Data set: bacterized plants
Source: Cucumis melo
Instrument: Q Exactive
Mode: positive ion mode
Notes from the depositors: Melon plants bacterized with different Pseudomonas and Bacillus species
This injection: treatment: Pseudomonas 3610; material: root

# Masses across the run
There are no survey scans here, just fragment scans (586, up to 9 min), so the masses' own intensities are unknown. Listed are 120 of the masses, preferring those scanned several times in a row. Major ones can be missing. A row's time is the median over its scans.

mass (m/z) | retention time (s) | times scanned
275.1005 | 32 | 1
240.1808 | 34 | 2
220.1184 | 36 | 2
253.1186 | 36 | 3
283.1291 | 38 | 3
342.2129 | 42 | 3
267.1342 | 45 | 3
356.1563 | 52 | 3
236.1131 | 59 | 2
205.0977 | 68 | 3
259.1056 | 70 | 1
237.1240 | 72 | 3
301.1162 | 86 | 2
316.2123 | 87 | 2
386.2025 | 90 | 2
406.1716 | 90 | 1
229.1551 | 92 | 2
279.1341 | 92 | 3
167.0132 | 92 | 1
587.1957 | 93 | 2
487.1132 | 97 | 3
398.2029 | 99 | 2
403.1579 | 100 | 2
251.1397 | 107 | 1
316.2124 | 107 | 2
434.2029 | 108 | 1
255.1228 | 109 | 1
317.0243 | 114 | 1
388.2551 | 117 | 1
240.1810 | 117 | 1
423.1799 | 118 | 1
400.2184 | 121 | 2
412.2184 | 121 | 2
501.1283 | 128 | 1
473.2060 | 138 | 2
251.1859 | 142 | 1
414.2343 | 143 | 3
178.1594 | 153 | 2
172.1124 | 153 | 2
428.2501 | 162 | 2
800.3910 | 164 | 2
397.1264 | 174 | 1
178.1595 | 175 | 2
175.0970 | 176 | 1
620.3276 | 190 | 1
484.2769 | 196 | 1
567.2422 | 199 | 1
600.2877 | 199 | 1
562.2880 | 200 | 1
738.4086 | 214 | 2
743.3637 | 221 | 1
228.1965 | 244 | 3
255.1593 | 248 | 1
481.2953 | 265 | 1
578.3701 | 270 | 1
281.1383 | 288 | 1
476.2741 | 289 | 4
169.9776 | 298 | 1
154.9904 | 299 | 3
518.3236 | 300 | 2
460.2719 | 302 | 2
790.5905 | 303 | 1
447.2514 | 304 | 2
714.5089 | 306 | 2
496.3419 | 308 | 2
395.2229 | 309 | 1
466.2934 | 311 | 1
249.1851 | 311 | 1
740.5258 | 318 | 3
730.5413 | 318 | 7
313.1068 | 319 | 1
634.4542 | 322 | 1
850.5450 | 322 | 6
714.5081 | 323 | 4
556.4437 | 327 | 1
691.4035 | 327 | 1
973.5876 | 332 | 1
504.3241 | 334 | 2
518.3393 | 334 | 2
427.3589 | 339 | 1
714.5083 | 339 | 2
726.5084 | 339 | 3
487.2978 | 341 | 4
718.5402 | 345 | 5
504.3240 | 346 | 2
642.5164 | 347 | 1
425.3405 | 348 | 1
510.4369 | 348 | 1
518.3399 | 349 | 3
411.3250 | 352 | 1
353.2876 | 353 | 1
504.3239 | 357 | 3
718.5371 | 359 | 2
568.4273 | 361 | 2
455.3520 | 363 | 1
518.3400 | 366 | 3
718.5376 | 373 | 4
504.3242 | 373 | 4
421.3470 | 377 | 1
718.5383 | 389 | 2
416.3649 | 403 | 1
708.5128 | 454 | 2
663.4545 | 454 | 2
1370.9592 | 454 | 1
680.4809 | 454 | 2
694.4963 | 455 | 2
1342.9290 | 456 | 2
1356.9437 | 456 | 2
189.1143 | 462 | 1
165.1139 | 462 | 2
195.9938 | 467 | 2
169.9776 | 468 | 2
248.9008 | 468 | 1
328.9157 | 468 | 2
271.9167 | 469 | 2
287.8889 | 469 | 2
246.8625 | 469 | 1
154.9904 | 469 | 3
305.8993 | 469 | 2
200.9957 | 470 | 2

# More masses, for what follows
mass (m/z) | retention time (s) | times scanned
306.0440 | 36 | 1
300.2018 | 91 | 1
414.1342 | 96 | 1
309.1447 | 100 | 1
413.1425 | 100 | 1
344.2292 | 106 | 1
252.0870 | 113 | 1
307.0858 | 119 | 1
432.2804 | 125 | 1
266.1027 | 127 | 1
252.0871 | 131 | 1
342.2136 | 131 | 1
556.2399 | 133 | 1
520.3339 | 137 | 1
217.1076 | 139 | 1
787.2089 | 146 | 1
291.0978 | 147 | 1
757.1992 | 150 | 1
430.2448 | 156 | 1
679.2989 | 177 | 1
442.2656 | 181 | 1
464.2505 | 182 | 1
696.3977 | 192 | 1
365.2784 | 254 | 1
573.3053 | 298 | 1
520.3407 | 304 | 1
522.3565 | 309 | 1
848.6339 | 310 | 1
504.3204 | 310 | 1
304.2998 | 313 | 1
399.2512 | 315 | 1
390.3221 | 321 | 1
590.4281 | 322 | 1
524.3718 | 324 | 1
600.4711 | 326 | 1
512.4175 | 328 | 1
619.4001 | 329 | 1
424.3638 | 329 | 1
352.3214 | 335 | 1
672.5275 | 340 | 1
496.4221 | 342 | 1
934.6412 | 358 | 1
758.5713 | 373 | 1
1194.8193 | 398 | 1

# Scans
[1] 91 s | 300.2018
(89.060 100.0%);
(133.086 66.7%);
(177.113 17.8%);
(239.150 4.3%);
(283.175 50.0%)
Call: Best structure, with high confidence: Hexaethylene glycol, OCCOCCOCCOCCOCCOCCO (C12H26O7, [M+NH4]+). (p = 0.95). Likely class: Organooxygen compounds.
Possible structures for C12H26O7 [M+NH4]+ (probability): Hexaethylene glycol, OCCOCCOCCOCCOCCOCCO 0.95; none of these 0.05
Annotated peaks: m/z 283.175 C12H27O7+; m/z 239.150 C10H23O6+ (*OCCOCCOCCOCCOCCO); m/z 133.086 C6H13O3+ (*CCOCCOCCO); m/z 89.060 C4H9O2+ (*CCOCCO)

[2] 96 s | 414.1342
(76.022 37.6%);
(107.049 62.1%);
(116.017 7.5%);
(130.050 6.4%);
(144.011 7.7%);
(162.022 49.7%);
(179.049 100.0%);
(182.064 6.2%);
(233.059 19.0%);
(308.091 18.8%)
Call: Tentatively S-(4-Hydroxybenzyl)glutathione, NC(CCC(=O)NC(CSCc1ccc(O)cc1)C(=O)NCC(=O)O)C(=O)O or a related isomer (C17H23N3O7S, [M+H]+). (p = 0.65). Likely class: Carboxylic acids and derivatives.
Possible structures for C17H23N3O7S [M+H]+ (probability): S-(4-Hydroxybenzyl)glutathione, NC(CCC(=O)NC(CSCc1ccc(O)cc1)C(=O)NCC(=O)O)C(=O)O 0.17; NC(CCC(=O)NC(CSCc1ccccc1O)C(=O)NCC(=O)O)C(=O)O 0.03; none of these 0.80
Annotated peaks: m/z 308.091 C10H18N3O6S+; m/z 182.064 C9H12NOS+; m/z 162.022 C5H8NO3S+; m/z 144.011 C5H6NO2S+; m/z 130.050 C5H8NO3+; m/z 116.017 C4H6NOS+; m/z 107.049 C7H7O+; m/z 76.022 C2H6NS+

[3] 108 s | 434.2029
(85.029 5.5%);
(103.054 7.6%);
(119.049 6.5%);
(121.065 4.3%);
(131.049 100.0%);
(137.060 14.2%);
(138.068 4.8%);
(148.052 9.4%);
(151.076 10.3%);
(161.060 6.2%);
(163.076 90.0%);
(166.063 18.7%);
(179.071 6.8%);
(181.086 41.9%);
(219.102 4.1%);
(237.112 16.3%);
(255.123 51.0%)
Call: Tentatively COc1cc(C=CCO)ccc1OC(CO)COC1OC(CO)C(O)C(O)C1O or a related isomer (C19H28O10, [M+NH4]+). (p = 0.52).
Possible structures for C19H28O10 [M+NH4]+ (probability): COc1cc(C=CCO)ccc1OC(CO)COC1OC(CO)C(O)C(O)C1O 0.28; COc1cc(C=CCOC(CO)COC2OC(CO)C(O)C(O)C2O)ccc1O 0.13; none of these 0.59
Annotated peaks: m/z 255.123 C13H19O5+; m/z 237.112 C13H17O4+; m/z 219.102 C13H15O3+; m/z 181.086 C10H13O3+; m/z 179.071 C10H11O3+; m/z 166.063 C9H10O3+•; m/z 163.076 C10H11O2+; m/z 161.060 C10H9O2+; m/z 151.076 C9H11O2+; m/z 137.060 C8H9O2+; m/z 131.049 C9H7O+; m/z 121.065 C8H9O+; m/z 119.049 C8H7O+; m/z 103.054 C8H7+; m/z 85.029 C4H5O2+

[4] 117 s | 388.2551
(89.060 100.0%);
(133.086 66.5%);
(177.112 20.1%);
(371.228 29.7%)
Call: Best structure, with high confidence: Octaethylene glycol, OCCOCCOCCOCCOCCOCCOCCOCCO (C16H34O9, [M+NH4]+). (p = 0.92). Likely class: Organooxygen compounds.
Possible structures for C16H34O9 [M+NH4]+ (probability): Octaethylene glycol, OCCOCCOCCOCCOCCOCCOCCOCCO 0.92; none of these 0.08
Annotated peaks: m/z 371.228 C16H35O9+; m/z 177.112 C8H17O4+ (*CCOCCOCCOCCO); m/z 133.086 C6H13O3+ (*CCOCCOCCO); m/z 89.060 C4H9O2+ (*CCOCCO)

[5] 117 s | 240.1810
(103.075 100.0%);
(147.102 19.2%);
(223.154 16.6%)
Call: Best structure, with high confidence: Tetraglyme, COCCOCCOCCOCCOC (C10H22O5, [M+NH4]+). (p = 0.97). Likely class: Organooxygen compounds.
Possible structures for C10H22O5 [M+NH4]+ (probability): Tetraglyme, COCCOCCOCCOCCOC 0.97; none of these 0.03
Annotated peaks: m/z 223.154 C10H23O5+; m/z 147.102 C7H15O3+ (*CCOCCOCCOC); m/z 103.075 C5H11O2+ (*CCOCCOC)

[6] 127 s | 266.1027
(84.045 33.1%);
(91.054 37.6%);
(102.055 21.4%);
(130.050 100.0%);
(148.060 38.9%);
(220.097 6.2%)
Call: [M+H]+ of N-Phenylacetylglutamic acid (C13H15NO5); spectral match. O=C(O)CCC(NC(=O)Cc1ccccc1)C(=O)O. Compound class: Carboxylic acids and derivatives.
Annotated peaks: m/z 220.097 C12H14NO3+; m/z 148.060 C5H10NO4+ (*NC(CCC(=O)O)C(=O)O); m/z 130.050 C5H8NO3+; m/z 102.055 C4H8NO2+; m/z 91.054 C7H7+ benzyl/tropylium; m/z 84.045 C4H6NO+

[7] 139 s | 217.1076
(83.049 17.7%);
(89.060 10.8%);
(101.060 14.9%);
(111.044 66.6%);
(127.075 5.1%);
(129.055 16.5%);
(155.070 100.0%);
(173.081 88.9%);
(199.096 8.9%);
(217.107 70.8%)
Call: Tentatively Lactone G (AA-DEG), O=C1CCCCC(=O)OCCOCCO1 (C10H16O5, [M+H]+). (p = 0.63).
Possible structures for C10H16O5 [M+H]+ (probability): Lactone G (AA-DEG), O=C1CCCCC(=O)OCCOCCO1 0.63; none of these 0.37
Annotated peaks: m/z 217.107 C10H17O5+ (precursor); m/z 199.096 C10H15O4+; m/z 173.081 C8H13O4+; m/z 155.070 C8H11O3+; m/z 129.055 C6H9O3+; m/z 127.075 C7H11O2+; m/z 111.044 C6H7O2+; m/z 101.060 C5H9O2+; m/z 89.060 C4H9O2+; m/z 83.049 C5H7O+

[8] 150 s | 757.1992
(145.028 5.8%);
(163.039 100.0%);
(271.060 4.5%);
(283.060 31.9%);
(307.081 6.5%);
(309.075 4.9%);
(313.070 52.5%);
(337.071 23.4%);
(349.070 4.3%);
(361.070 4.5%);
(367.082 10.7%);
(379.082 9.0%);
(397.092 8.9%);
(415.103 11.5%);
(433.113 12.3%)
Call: Tentatively O=C(C=Cc1ccc(O)c(O)c1)OCC1OC(OC2C(c3c(O)cc4oc(-c5ccc(O)cc5)cc(=O)c4c3O)OC(CO)C(O)C2O)C(O)C(O)C1O or a related isomer (C36H36O18, [M+H]+). (p = 0.53). Likely class: Flavonoids.
Possible structures for C36H36O18 [M+H]+ (probability): O=C(C=Cc1ccc(O)c(O)c1)OCC1OC(OC2C(c3c(O)cc4oc(-c5ccc(O)cc5)cc(=O)c4c3O)OC(CO)C(O)C2O)C(O)C(O)C1O 0.23; Isovitexin 7-O-(6'''-caffeoyl)-glucopyranoside, O=C(C=Cc1ccc(O)c(O)c1)OCC1OC(Oc2cc3oc(-c4ccc(O)cc4)cc(=O)c3c(O)c2C2OC(CO)C(O)C(O)C2O)C(O)C(O)C1O 0.08; none of these 0.69
Annotated peaks: m/z 433.113 C21H21O10+; m/z 415.103 C21H19O9+; m/z 397.092 C21H17O8+; m/z 379.082 C21H15O7+; m/z 367.082 C20H15O7+; m/z 361.070 C21H13O6+; m/z 349.070 C20H13O6+; m/z 337.071 C19H13O6+; m/z 313.070 C17H13O6+; m/z 309.075 C18H13O5+; m/z 307.081 C15H15O7+; m/z 283.060 C16H11O5+; m/z 271.060 C15H11O5+; m/z 163.039 C9H7O3+; m/z 145.028 C9H5O2+

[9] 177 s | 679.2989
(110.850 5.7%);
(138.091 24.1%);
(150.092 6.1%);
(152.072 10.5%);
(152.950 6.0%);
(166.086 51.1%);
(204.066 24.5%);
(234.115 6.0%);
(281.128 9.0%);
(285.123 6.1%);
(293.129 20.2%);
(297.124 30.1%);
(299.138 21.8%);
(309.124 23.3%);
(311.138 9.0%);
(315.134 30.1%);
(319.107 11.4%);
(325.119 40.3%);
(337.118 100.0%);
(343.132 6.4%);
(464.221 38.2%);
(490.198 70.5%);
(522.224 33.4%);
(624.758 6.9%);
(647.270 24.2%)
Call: Tentatively Hv-NCC-1, COC(=O)C1C(=O)c2c([nH]c(Cc3[nH]c(C=O)c(C)c3CCO)c2C)C1c1[nH]c(CC2NC(=O)C(C(O)CO)=C2C)c(C)c1CCC(=O)O (C35H42N4O10, [M+H]+). (p = 0.53). Likely class: Tetrapyrroles and derivatives.
Possible structures for C35H42N4O10 [M+H]+ (probability): Hv-NCC-1, COC(=O)C1C(=O)c2c([nH]c(Cc3[nH]c(C=O)c(C)c3CCO)c2C)C1c1[nH]c(CC2NC(=O)C(C(O)CO)=C2C)c(C)c1CCC(=O)O 0.53; none of these 0.47
Annotated peaks: m/z 647.270 C34H39N4O9+; m/z 522.224 C28H32N3O7+; m/z 490.198 C27H28N3O6+; m/z 337.118 C19H17N2O4+; m/z 325.119 C18H17N2O4+; m/z 319.107 C19H15N2O3+; m/z 315.134 C17H19N2O4+; m/z 311.138 C18H19N2O3+; m/z 309.124 C18H17N2O3+; m/z 299.138 C17H19N2O3+; m/z 297.124 C17H17N2O3+; m/z 293.129 C18H17N2O2+; m/z 285.123 C16H17N2O3+; m/z 281.128 C17H17N2O2+; m/z 204.066 C11H10NO3+; m/z 166.086 C9H12NO2+; m/z 152.072 C8H10NO2+; m/z 150.092 C9H12NO+; m/z 138.091 C8H12NO+

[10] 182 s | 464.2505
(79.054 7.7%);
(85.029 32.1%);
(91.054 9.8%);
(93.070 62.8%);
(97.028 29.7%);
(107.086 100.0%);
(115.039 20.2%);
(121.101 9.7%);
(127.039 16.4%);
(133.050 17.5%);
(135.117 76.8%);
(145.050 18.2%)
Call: [M+NH4]+ of C21H34O10; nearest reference CC1(C)C2CC=C(COC3OC(COC4OCC(O)(CO)C4O)C(O)C(O)C3O)C1C2, or a close isomer. Could also be [(1S,5R)-6,6-Dimethylbicyclo[3.1.1]hept-2-en-2-yl]methyl 6-O-alpha-L-arabinopyranosyl-beta-D-glucopyranoside (CC1(C)C2CC=C(COC3OC(COC4OCC(O)C(O)C4O)C(O)C(O)C3O)C1C2). Belongs to Lipids and lipid-like molecules > Prenol lipids.
Annotated peaks: m/z 145.050 C6H9O4+; m/z 135.117 C10H15+; m/z 133.050 C5H9O4+; m/z 127.039 C6H7O3+; m/z 115.039 C5H7O3+; m/z 107.086 C8H11+; m/z 97.028 C5H5O2+; m/z 93.070 C7H9+; m/z 91.054 C7H7+; m/z 85.029 C4H5O2+; m/z 79.054 C6H7+

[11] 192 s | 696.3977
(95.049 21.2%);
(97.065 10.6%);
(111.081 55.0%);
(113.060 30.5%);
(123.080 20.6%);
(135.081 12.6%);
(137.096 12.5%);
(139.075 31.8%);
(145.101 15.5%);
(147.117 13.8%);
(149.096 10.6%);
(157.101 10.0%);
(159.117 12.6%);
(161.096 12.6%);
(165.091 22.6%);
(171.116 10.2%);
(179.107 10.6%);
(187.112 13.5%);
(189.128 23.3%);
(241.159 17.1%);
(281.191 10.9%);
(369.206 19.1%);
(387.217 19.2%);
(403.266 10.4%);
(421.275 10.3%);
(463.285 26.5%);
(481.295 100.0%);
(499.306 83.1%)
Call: [M+NH4]+ of C36H54O12. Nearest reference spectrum arvenin III, CC(C)(O)C=CC(=O)C(C)(O)C1C(O)CC2(C)C3CC=C4C(CC(OC5OC(CO)C(O)C(O)C5O)C(=O)C4(C)C)C3(C)C(=O)CC12C; the fit is partial, so an isomer is as likely. Compound class: Steroids and steroid derivatives.
Annotated peaks: m/z 499.306 C30H43O6+; m/z 387.217 C23H31O5+; m/z 369.206 C23H29O4+; m/z 241.159 C17H21O+; m/z 189.128 C13H17O+; m/z 187.112 C13H15O+; m/z 171.116 C13H15+; m/z 161.096 C11H13O+; m/z 159.117 C12H15+; m/z 157.101 C12H13+; m/z 149.096 C10H13O+; m/z 147.117 C11H15+; m/z 145.101 C11H13+; m/z 139.075 C8H11O2+; m/z 137.096 C9H13O+; m/z 135.081 C9H11O+; m/z 123.080 C8H11O+; m/z 113.060 C6H9O2+; m/z 111.081 C7H11O+; m/z 97.065 C6H9O+; m/z 95.049 C6H7O+

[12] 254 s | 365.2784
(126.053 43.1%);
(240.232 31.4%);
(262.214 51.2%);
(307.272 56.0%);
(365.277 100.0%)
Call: [M+Na]+ of C19H38N2O3: Lauramidopropyl betaine, CCCCCCCCCCCC(=O)NCCC[N+](C)(C)CC(=O)[O-], or an isomer much like it. (p = 0.94). Likely class: Carboxylic acids and derivatives.
Annotated peaks: m/z 365.277 C19H38N2NaO3+ (precursor); m/z 307.272 C17H36N2NaO+; m/z 262.214 C15H29NNaO+; m/z 240.232 C15H30NO+; m/z 126.053 C4H9NNaO2+

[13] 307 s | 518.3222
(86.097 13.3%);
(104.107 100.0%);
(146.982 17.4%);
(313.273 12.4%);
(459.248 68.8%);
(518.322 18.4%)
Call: LPC 16:0, C24H50NO7P, [M+Na]+ (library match). (lysophosphatidylcholine).
Annotated peaks: m/z 518.322 C24H50NNaO7P+ (precursor); m/z 459.248 C21H41NaO7P+; m/z 313.273 C19H37O3+; m/z 146.982 C2H5NaO4P+; m/z 104.107 C5H14NO+; m/z 86.097 C5H12N+

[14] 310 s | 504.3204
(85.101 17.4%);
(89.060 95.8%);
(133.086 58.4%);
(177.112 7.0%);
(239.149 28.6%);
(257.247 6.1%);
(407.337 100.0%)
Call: Likely C12-alkyl-5-ethoxy-sulfate, CCCCCCCCCCCCOCCOCCOCCOCCOCCOS(=O)(=O)O or a close isomer (C22H46O9S, [M+NH4]+). (p = 0.74). Likely class: Organic sulfuric acids and derivatives.
Annotated peaks: m/z 407.337 C22H47O6+; m/z 257.247 C16H33O2+; m/z 239.149 C10H23O6+; m/z 177.112 C8H17O4+; m/z 133.086 C6H13O3+; m/z 89.060 C4H9O2+; m/z 85.101 C6H13+

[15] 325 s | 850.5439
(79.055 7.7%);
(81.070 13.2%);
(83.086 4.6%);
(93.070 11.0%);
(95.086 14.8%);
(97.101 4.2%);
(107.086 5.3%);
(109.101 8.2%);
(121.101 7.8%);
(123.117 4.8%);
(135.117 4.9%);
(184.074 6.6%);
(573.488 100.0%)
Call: Lipid: PI 34:3 (C43H77O13P, [M+NH4]+).
Annotated peaks: m/z 573.488 C37H65O4+; m/z 135.117 C10H15+; m/z 123.117 C9H15+; m/z 121.101 C9H13+; m/z 109.101 C8H13+; m/z 107.086 C8H11+; m/z 97.101 C7H13+; m/z 95.086 C7H11+; m/z 93.070 C7H9+; m/z 83.086 C6H11+; m/z 81.070 C6H9+; m/z 79.055 C6H7+

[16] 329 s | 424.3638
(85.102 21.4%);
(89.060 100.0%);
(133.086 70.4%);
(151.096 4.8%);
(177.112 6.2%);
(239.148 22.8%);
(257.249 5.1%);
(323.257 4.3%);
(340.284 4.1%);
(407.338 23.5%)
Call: Likely Laureth-5, CCCCCCCCCCCCOCCOCCOCCOCCOCCO or a close isomer (C22H46O6, [M+NH4]+). (p = 0.81). Likely class: Organooxygen compounds.
Annotated peaks: m/z 407.338 C22H47O6+; m/z 340.284 C20H38NO3+; m/z 239.148 C10H23O6+; m/z 151.096 C6H15O4+; m/z 85.102 C6H13+

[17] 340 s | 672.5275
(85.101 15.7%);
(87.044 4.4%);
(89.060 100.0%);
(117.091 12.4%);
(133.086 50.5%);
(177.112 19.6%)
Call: Tentatively CCCCCCCCCCCCCCOCCOCCOCCOCCOCCOCCOCCOCCOCCOCCO or a related isomer (C34H70O11, [M+NH4]+). (p = 0.57). Likely class: Organooxygen compounds.
Annotated peaks: m/z 177.112 C8H17O4+; m/z 133.086 C6H13O3+; m/z 117.091 C6H13O2+; m/z 89.060 C4H9O2+; m/z 87.044 C4H7O2+; m/z 85.101 C6H13+

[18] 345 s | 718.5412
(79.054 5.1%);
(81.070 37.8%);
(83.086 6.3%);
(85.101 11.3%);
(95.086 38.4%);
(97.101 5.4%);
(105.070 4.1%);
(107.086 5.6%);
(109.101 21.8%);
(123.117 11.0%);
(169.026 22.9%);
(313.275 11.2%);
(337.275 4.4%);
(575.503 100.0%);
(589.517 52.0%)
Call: Tentatively 1-palmitoyl-2-linoleoyl-glycero-3-phosphoethanol, CCCCCC=CCC=CCCCCCCCC(=O)OC(COC(=O)CCCCCCCCCCCCCCC)COP(=O)(O)OCC or a related isomer (C39H73O8P, [M+NH4]+). (p = 0.63). Likely class: Glycerophospholipids.
Annotated peaks: m/z 589.517 C38H69O4+; m/z 575.503 C37H67O4+; m/z 337.275 C21H37O3+; m/z 313.275 C19H37O3+; m/z 169.026 C4H10O5P+; m/z 123.117 C9H15+; m/z 109.101 C8H13+; m/z 107.086 C8H11+; m/z 105.070 C8H9+; m/z 97.101 C7H13+; m/z 95.086 C7H11+; m/z 85.101 C6H13+; m/z 83.086 C6H11+; m/z 81.070 C6H9+; m/z 79.054 C6H7+

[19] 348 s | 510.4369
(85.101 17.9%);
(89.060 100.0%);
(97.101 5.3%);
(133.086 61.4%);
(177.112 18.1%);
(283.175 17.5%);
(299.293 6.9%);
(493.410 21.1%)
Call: Tentatively CCCCCCCCCCCCCCCOCCOCCOCCOCCOCCOCCO or a related isomer (C27H56O7, [M+NH4]+). (p = 0.50). Likely class: Organooxygen compounds.
Annotated peaks: m/z 493.410 C27H57O7+; m/z 283.175 C12H27O7+; m/z 97.101 C7H13+; m/z 85.101 C6H13+

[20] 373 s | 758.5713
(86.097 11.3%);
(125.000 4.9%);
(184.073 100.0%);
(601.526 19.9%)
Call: phosphatidylcholine; PC 34:2; C42H80NO8P; [M+H]+. Sum composition; the individual chains are not resolved.
Annotated peaks: m/z 184.073 C5H15NO4P+; m/z 125.000 C2H6O4P+; m/z 86.097 C5H12N+

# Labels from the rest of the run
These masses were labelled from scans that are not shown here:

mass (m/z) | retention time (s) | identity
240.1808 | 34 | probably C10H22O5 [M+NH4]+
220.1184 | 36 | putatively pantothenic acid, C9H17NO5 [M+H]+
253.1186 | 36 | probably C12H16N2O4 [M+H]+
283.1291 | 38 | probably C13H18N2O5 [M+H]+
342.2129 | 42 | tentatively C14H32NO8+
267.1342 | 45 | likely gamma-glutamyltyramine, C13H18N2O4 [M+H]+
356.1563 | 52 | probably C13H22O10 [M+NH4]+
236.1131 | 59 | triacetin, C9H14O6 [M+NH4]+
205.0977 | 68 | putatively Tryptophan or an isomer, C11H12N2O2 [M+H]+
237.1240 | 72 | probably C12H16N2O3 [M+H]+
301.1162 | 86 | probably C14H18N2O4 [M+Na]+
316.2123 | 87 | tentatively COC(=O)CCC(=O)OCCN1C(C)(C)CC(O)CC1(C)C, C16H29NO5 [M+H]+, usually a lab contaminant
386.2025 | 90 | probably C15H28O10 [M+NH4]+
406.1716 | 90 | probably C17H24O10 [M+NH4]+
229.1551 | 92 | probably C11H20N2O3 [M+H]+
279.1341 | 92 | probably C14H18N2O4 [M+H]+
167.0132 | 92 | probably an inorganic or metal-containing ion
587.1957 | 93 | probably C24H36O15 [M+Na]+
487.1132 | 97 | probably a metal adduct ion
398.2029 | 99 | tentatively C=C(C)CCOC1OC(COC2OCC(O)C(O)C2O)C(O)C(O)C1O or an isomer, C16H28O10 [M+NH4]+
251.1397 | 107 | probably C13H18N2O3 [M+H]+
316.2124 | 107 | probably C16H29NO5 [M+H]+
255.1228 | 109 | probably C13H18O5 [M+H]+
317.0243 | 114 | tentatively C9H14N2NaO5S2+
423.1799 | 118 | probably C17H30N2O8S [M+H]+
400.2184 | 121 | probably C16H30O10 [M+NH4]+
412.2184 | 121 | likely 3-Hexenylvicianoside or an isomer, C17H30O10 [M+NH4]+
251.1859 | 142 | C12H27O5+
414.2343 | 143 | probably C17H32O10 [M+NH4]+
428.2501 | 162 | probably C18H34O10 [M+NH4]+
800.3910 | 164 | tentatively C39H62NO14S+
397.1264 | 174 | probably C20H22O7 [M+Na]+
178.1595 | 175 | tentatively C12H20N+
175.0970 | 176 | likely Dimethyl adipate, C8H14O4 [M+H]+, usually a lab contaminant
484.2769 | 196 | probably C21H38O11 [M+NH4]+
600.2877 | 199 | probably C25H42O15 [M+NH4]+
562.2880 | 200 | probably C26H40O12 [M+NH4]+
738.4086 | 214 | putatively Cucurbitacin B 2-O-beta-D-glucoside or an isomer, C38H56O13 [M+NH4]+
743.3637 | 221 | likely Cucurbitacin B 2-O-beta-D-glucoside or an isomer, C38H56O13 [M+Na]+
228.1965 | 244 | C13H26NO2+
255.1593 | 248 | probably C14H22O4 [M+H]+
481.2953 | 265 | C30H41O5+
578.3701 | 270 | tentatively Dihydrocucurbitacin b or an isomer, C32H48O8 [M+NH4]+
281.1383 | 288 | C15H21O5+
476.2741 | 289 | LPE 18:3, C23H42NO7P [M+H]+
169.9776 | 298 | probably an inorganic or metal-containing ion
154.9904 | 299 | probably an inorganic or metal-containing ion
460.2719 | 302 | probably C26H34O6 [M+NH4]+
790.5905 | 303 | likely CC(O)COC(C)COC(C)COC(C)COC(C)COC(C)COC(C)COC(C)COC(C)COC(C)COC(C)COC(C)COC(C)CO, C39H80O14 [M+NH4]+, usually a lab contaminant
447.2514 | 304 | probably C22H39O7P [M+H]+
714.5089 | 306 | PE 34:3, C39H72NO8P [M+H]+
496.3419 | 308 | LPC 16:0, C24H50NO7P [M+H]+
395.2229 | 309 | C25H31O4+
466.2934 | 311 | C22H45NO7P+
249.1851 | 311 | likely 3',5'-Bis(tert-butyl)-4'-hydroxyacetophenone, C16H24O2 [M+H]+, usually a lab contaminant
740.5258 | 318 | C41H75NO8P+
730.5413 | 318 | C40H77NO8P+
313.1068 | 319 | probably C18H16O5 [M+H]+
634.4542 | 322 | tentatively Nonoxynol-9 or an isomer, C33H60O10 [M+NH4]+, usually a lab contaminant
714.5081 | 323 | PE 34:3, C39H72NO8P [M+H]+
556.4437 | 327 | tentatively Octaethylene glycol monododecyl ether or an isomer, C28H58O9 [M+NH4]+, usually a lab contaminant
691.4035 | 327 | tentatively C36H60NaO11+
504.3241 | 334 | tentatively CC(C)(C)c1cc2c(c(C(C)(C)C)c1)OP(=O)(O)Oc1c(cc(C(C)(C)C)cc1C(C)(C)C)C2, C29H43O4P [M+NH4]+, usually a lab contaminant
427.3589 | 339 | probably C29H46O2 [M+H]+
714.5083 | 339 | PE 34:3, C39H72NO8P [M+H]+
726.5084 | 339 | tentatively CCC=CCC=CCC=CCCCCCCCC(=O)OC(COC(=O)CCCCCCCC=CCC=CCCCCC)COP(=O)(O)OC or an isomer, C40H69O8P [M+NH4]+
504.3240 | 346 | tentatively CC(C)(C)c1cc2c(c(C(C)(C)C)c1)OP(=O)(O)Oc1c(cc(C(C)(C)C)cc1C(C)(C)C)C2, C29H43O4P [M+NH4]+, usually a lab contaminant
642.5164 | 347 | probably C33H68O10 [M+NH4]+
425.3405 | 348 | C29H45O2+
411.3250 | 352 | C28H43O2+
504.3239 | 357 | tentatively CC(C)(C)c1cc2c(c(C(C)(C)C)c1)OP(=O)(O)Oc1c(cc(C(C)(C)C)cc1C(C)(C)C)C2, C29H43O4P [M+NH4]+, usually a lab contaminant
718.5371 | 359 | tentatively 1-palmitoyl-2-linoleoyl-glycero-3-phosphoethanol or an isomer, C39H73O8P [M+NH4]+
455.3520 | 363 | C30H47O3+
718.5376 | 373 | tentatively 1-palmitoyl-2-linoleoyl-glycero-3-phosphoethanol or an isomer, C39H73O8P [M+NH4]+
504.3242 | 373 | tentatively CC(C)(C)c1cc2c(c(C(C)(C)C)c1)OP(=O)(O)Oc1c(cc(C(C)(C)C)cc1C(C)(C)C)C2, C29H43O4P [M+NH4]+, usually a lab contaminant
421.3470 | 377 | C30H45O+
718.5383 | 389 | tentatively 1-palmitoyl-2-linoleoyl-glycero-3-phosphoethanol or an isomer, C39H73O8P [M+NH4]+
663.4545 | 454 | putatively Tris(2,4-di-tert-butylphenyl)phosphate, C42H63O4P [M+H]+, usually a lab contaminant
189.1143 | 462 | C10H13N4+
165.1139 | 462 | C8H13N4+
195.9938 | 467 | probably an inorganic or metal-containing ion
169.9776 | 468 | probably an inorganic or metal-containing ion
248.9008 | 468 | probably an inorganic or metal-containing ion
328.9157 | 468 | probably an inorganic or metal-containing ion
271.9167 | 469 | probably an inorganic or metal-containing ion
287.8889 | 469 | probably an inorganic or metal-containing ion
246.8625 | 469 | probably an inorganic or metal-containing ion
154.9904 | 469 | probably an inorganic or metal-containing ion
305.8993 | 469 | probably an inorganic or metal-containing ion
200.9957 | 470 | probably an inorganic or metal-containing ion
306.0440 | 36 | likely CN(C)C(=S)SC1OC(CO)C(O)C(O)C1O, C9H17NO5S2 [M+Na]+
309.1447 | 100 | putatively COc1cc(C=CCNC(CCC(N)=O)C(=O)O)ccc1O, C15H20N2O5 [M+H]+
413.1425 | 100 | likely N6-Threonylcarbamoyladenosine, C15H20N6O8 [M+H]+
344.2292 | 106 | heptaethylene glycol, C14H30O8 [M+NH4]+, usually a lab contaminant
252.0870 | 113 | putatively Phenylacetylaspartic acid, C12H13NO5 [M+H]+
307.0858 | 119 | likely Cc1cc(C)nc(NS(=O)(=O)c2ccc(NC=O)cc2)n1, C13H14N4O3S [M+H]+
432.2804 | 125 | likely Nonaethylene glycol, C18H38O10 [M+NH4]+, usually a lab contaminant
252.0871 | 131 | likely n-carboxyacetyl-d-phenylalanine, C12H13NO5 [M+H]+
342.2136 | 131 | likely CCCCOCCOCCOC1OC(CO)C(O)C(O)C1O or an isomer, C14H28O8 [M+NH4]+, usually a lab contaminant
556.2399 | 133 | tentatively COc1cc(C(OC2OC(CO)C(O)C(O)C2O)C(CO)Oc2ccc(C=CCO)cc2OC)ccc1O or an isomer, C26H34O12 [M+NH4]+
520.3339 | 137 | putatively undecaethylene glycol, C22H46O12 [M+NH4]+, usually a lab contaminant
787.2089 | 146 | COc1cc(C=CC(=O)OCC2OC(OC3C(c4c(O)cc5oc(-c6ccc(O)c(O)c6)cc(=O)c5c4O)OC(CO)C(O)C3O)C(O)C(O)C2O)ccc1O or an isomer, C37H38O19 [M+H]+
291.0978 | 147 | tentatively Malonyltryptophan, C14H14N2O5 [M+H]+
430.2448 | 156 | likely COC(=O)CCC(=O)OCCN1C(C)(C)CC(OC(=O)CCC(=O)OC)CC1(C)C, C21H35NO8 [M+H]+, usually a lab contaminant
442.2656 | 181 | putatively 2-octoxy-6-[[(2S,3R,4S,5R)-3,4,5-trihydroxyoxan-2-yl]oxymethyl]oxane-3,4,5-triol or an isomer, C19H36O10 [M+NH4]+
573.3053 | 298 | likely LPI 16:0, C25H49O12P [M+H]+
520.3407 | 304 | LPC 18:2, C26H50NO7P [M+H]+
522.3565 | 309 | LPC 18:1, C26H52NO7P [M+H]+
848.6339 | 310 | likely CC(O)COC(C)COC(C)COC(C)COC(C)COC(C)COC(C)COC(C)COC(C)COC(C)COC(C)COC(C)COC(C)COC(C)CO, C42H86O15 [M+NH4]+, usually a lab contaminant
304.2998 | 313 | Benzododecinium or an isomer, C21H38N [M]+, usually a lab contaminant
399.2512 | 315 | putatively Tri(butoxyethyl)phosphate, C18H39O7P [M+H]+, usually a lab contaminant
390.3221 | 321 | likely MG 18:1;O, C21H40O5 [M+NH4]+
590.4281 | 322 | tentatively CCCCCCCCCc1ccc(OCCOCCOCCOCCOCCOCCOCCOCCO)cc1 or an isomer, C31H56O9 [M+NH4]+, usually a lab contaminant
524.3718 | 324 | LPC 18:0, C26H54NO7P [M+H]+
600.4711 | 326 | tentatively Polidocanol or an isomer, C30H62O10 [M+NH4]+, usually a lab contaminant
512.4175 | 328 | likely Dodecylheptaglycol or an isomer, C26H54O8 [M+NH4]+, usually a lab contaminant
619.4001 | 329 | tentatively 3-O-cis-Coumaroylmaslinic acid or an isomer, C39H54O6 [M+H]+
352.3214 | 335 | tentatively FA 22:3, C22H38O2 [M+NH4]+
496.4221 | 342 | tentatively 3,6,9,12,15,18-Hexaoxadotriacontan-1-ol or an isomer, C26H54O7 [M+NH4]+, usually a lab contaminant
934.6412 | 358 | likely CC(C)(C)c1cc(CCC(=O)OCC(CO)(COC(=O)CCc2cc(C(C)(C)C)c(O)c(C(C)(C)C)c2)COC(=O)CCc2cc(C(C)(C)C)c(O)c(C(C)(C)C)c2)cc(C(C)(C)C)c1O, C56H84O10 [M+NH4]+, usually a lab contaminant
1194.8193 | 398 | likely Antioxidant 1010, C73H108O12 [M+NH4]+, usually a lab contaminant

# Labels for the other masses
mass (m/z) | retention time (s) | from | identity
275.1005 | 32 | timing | probably [M+Na]+ of the molecule that gives 253.1186 (C12H16N2O4)
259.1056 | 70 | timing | probably [M+Na]+ of the molecule that gives 237.1240 (C12H16N2O3)
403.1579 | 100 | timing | probably [M+Na]+ of the molecule that gives 398.2029 (tentatively C=C(C)CCOC1OC(COC2OCC(O)C(O)C2O)C(O)C(O)C1O or an isomer)
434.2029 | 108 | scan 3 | tentatively COc1cc(C=CCO)ccc1OC(CO)COC1OC(CO)C(O)C(O)C1O or an isomer, C19H28O10 [M+NH4]+
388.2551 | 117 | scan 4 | Octaethylene glycol, C16H34O9 [M+NH4]+, usually a lab contaminant
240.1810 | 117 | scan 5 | Tetraglyme, C10H22O5 [M+NH4]+, usually a lab contaminant
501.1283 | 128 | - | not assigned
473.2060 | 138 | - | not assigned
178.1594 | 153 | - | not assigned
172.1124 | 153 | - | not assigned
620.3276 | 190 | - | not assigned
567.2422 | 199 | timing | probably [M+Na]+ of the molecule that gives 562.2880 (C26H40O12)
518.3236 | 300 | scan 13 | putatively LPC 16:0, C24H50NO7P [M+Na]+
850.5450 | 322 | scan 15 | PI 34:3, C43H77O13P [M+NH4]+
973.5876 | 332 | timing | probably [2M+H]+ of the molecule that gives 504.3241 (C29H43O4P), usually a lab contaminant
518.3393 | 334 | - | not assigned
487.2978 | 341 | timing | probably [M+H]+ of the molecule that gives 504.3240 (C29H43O4P), usually a lab contaminant
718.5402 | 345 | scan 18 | tentatively 1-palmitoyl-2-linoleoyl-glycero-3-phosphoethanol or an isomer, C39H73O8P [M+NH4]+
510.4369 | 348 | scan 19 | tentatively CCCCCCCCCCCCCCCOCCOCCOCCOCCOCCOCCO or an isomer, C27H56O7 [M+NH4]+, usually a lab contaminant
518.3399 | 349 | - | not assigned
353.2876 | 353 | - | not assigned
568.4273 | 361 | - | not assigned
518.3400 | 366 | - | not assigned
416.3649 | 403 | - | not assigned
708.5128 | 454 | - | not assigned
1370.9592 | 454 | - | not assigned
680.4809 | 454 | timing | probably [M+NH4]+ of the molecule that gives 663.4545 (putatively Tris(2,4-di-tert-butylphenyl)phosphate), usually a lab contaminant
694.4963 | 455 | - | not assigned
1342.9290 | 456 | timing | probably [2M+NH4]+ of the molecule that gives 663.4545 (putatively Tris(2,4-di-tert-butylphenyl)phosphate), usually a lab contaminant
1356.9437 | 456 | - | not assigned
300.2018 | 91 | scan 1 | Hexaethylene glycol, C12H26O7 [M+NH4]+, usually a lab contaminant
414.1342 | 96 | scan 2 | tentatively S-(4-Hydroxybenzyl)glutathione or an isomer, C17H23N3O7S [M+H]+
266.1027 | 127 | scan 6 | putatively N-Phenylacetylglutamic acid, C13H15NO5 [M+H]+
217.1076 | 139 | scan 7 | tentatively Lactone G (AA-DEG), C10H16O5 [M+H]+, usually a lab contaminant
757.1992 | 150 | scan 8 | tentatively O=C(C=Cc1ccc(O)c(O)c1)OCC1OC(OC2C(c3c(O)cc4oc(-c5ccc(O)cc5)cc(=O)c4c3O)OC(CO)C(O)C2O)C(O)C(O)C1O or an isomer, C36H36O18 [M+H]+
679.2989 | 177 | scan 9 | tentatively Hv-NCC-1, C35H42N4O10 [M+H]+
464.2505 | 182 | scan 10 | tentatively CC1(C)C2CC=C(COC3OC(COC4OCC(O)(CO)C4O)C(O)C(O)C3O)C1C2 or an isomer, C21H34O10 [M+NH4]+
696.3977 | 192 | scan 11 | tentatively arvenin III or an isomer, C36H54O12 [M+NH4]+
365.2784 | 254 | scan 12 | Lauramidopropyl betaine or an isomer, C19H38N2O3 [M+Na]+, usually a lab contaminant
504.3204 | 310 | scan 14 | likely C12-alkyl-5-ethoxy-sulfate or an isomer, C22H46O9S [M+NH4]+, usually a lab contaminant
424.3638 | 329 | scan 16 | likely Laureth-5 or an isomer, C22H46O6 [M+NH4]+, usually a lab contaminant
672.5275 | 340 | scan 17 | tentatively CCCCCCCCCCCCCCOCCOCCOCCOCCOCCOCCOCCOCCOCCOCCO or an isomer, C34H70O11 [M+NH4]+, usually a lab contaminant
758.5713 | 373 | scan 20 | PC 34:2, C42H80NO8P [M+H]+

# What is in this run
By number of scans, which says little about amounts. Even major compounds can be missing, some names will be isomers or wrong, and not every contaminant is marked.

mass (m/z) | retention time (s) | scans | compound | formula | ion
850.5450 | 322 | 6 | PI 34:3 | C43H77O13P | [M+NH4]+
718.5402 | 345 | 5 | tentatively 1-palmitoyl-2-linoleoyl-glycero-3-phosphoethanol or an isomer | C39H73O8P | [M+NH4]+
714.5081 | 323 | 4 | PE 34:3 | C39H72NO8P | [M+H]+
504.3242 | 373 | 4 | tentatively CC(C)(C)c1cc2c(c(C(C)(C)C)c1)OP(=O)(O)Oc1c(cc(C(C)(C)C)cc1C(C)(C)C)C2, usually a lab contaminant | C29H43O4P | [M+NH4]+
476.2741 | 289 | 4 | LPE 18:3 | C23H42NO7P | [M+H]+
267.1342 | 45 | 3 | likely gamma-glutamyltyramine | C13H18N2O4 | [M+H]+
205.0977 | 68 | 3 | putatively Tryptophan or an isomer | C11H12N2O2 | [M+H]+
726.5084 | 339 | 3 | tentatively CCC=CCC=CCC=CCCCCCCCC(=O)OC(COC(=O)CCCCCCCC=CCC=CCCCCC)COP(=O)(O)OC or an isomer | C40H69O8P | [M+NH4]+
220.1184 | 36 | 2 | putatively pantothenic acid | C9H17NO5 | [M+H]+
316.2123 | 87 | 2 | tentatively COC(=O)CCC(=O)OCCN1C(C)(C)CC(O)CC1(C)C, usually a lab contaminant | C16H29NO5 | [M+H]+
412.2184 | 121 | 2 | likely 3-Hexenylvicianoside or an isomer | C17H30O10 | [M+NH4]+
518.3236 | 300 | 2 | putatively LPC 16:0 | C24H50NO7P | [M+Na]+
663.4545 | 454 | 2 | putatively Tris(2,4-di-tert-butylphenyl)phosphate, usually a lab contaminant | C42H63O4P | [M+H]+
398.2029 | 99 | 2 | tentatively C=C(C)CCOC1OC(COC2OCC(O)C(O)C2O)C(O)C(O)C1O or an isomer | C16H28O10 | [M+NH4]+
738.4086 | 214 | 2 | putatively Cucurbitacin B 2-O-beta-D-glucoside or an isomer | C38H56O13 | [M+NH4]+
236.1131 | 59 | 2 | triacetin | C9H14O6 | [M+NH4]+
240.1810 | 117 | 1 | Tetraglyme, usually a lab contaminant | C10H22O5 | [M+NH4]+
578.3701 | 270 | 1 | tentatively Dihydrocucurbitacin b or an isomer | C32H48O8 | [M+NH4]+
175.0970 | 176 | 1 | likely Dimethyl adipate, usually a lab contaminant | C8H14O4 | [M+H]+
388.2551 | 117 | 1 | Octaethylene glycol, usually a lab contaminant | C16H34O9 | [M+NH4]+
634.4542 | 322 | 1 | tentatively Nonoxynol-9 or an isomer, usually a lab contaminant | C33H60O10 | [M+NH4]+
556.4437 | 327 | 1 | tentatively Octaethylene glycol monododecyl ether or an isomer, usually a lab contaminant | C28H58O9 | [M+NH4]+
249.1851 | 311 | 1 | likely 3',5'-Bis(tert-butyl)-4'-hydroxyacetophenone, usually a lab contaminant | C16H24O2 | [M+H]+
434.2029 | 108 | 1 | tentatively COc1cc(C=CCO)ccc1OC(CO)COC1OC(CO)C(O)C(O)C1O or an isomer | C19H28O10 | [M+NH4]+
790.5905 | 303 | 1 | likely CC(O)COC(C)COC(C)COC(C)COC(C)COC(C)COC(C)COC(C)COC(C)COC(C)COC(C)COC(C)COC(C)CO, usually a lab contaminant | C39H80O14 | [M+NH4]+
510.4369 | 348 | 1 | tentatively CCCCCCCCCCCCCCCOCCOCCOCCOCCOCCOCCO or an isomer, usually a lab contaminant | C27H56O7 | [M+NH4]+
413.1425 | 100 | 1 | likely N6-Threonylcarbamoyladenosine | C15H20N6O8 | [M+H]+
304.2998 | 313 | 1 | Benzododecinium or an isomer, usually a lab contaminant | C21H38N | [M]+
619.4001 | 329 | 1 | tentatively 3-O-cis-Coumaroylmaslinic acid or an isomer | C39H54O6 | [M+H]+
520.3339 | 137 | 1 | putatively undecaethylene glycol, usually a lab contaminant | C22H46O12 | [M+NH4]+
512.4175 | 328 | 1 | likely Dodecylheptaglycol or an isomer, usually a lab contaminant | C26H54O8 | [M+NH4]+
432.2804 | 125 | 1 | likely Nonaethylene glycol, usually a lab contaminant | C18H38O10 | [M+NH4]+
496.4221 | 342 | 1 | tentatively 3,6,9,12,15,18-Hexaoxadotriacontan-1-ol or an isomer, usually a lab contaminant | C26H54O7 | [M+NH4]+
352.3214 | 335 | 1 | tentatively FA 22:3 | C22H38O2 | [M+NH4]+
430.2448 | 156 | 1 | likely COC(=O)CCC(=O)OCCN1C(C)(C)CC(OC(=O)CCC(=O)OC)CC1(C)C, usually a lab contaminant | C21H35NO8 | [M+H]+
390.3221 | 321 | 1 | likely MG 18:1;O | C21H40O5 | [M+NH4]+
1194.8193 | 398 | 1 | likely Antioxidant 1010, usually a lab contaminant | C73H108O12 | [M+NH4]+
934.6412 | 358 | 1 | likely CC(C)(C)c1cc(CCC(=O)OCC(CO)(COC(=O)CCc2cc(C(C)(C)C)c(O)c(C(C)(C)C)c2)COC(=O)CCc2cc(C(C)(C)C)c(O)c(C(C)(C)C)c2)cc(C(C)(C)C)c1O, usually a lab contaminant | C56H84O10 | [M+NH4]+
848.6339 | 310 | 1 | likely CC(O)COC(C)COC(C)COC(C)COC(C)COC(C)COC(C)COC(C)COC(C)COC(C)COC(C)COC(C)COC(C)COC(C)CO, usually a lab contaminant | C42H86O15 | [M+NH4]+
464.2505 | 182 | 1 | tentatively CC1(C)C2CC=C(COC3OC(COC4OCC(O)(CO)C4O)C(O)C(O)C3O)C1C2 or an isomer | C21H34O10 | [M+NH4]+
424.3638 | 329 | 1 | likely Laureth-5 or an isomer, usually a lab contaminant | C22H46O6 | [M+NH4]+
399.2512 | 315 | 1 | putatively Tri(butoxyethyl)phosphate, usually a lab contaminant | C18H39O7P | [M+H]+
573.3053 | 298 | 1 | likely LPI 16:0 | C25H49O12P | [M+H]+
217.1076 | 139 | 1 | tentatively Lactone G (AA-DEG), usually a lab contaminant | C10H16O5 | [M+H]+
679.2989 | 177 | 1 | tentatively Hv-NCC-1 | C35H42N4O10 | [M+H]+
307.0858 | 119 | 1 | likely Cc1cc(C)nc(NS(=O)(=O)c2ccc(NC=O)cc2)n1 | C13H14N4O3S | [M+H]+
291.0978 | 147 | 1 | tentatively Malonyltryptophan | C14H14N2O5 | [M+H]+
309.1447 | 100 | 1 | putatively COc1cc(C=CCNC(CCC(N)=O)C(=O)O)ccc1O | C15H20N2O5 | [M+H]+
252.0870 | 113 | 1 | putatively Phenylacetylaspartic acid | C12H13NO5 | [M+H]+
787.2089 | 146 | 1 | COc1cc(C=CC(=O)OCC2OC(OC3C(c4c(O)cc5oc(-c6ccc(O)c(O)c6)cc(=O)c5c4O)OC(CO)C(O)C3O)C(O)C(O)C2O)ccc1O or an isomer | C37H38O19 | [M+H]+
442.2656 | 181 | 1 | putatively 2-octoxy-6-[[(2S,3R,4S,5R)-3,4,5-trihydroxyoxan-2-yl]oxymethyl]oxane-3,4,5-triol or an isomer | C19H36O10 | [M+NH4]+
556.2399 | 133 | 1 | tentatively COc1cc(C(OC2OC(CO)C(O)C(O)C2O)C(CO)Oc2ccc(C=CCO)cc2OC)ccc1O or an isomer | C26H34O12 | [M+NH4]+
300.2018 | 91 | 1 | Hexaethylene glycol, usually a lab contaminant | C12H26O7 | [M+NH4]+
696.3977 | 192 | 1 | tentatively arvenin III or an isomer | C36H54O12 | [M+NH4]+
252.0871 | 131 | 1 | likely n-carboxyacetyl-d-phenylalanine | C12H13NO5 | [M+H]+
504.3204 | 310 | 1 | likely C12-alkyl-5-ethoxy-sulfate or an isomer, usually a lab contaminant | C22H46O9S | [M+NH4]+
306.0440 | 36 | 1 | likely CN(C)C(=S)SC1OC(CO)C(O)C(O)C1O | C9H17NO5S2 | [M+Na]+
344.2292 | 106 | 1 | heptaethylene glycol, usually a lab contaminant | C14H30O8 | [M+NH4]+
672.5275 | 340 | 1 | tentatively CCCCCCCCCCCCCCOCCOCCOCCOCCOCCOCCOCCOCCOCCOCCO or an isomer, usually a lab contaminant | C34H70O11 | [M+NH4]+
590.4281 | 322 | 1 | tentatively CCCCCCCCCc1ccc(OCCOCCOCCOCCOCCOCCOCCOCCO)cc1 or an isomer, usually a lab contaminant | C31H56O9 | [M+NH4]+
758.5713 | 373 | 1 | PC 34:2 | C42H80NO8P | [M+H]+
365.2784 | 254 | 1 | Lauramidopropyl betaine or an isomer, usually a lab contaminant | C19H38N2O3 | [M+Na]+
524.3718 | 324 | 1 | LPC 18:0 | C26H54NO7P | [M+H]+
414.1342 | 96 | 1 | tentatively S-(4-Hydroxybenzyl)glutathione or an isomer | C17H23N3O7S | [M+H]+
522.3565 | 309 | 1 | LPC 18:1 | C26H52NO7P | [M+H]+
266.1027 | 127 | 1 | putatively N-Phenylacetylglutamic acid | C13H15NO5 | [M+H]+
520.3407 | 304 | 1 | LPC 18:2 | C26H50NO7P | [M+H]+
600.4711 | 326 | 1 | tentatively Polidocanol or an isomer, usually a lab contaminant | C30H62O10 | [M+NH4]+
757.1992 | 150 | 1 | tentatively O=C(C=Cc1ccc(O)c(O)c1)OCC1OC(OC2C(c3c(O)cc4oc(-c5ccc(O)cc5)cc(=O)c4c3O)OC(CO)C(O)C2O)C(O)C(O)C1O or an isomer | C36H36O18 | [M+H]+
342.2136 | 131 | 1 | likely CCCCOCCOCCOC1OC(CO)C(O)C(O)C1O or an isomer, usually a lab contaminant | C14H28O8 | [M+NH4]+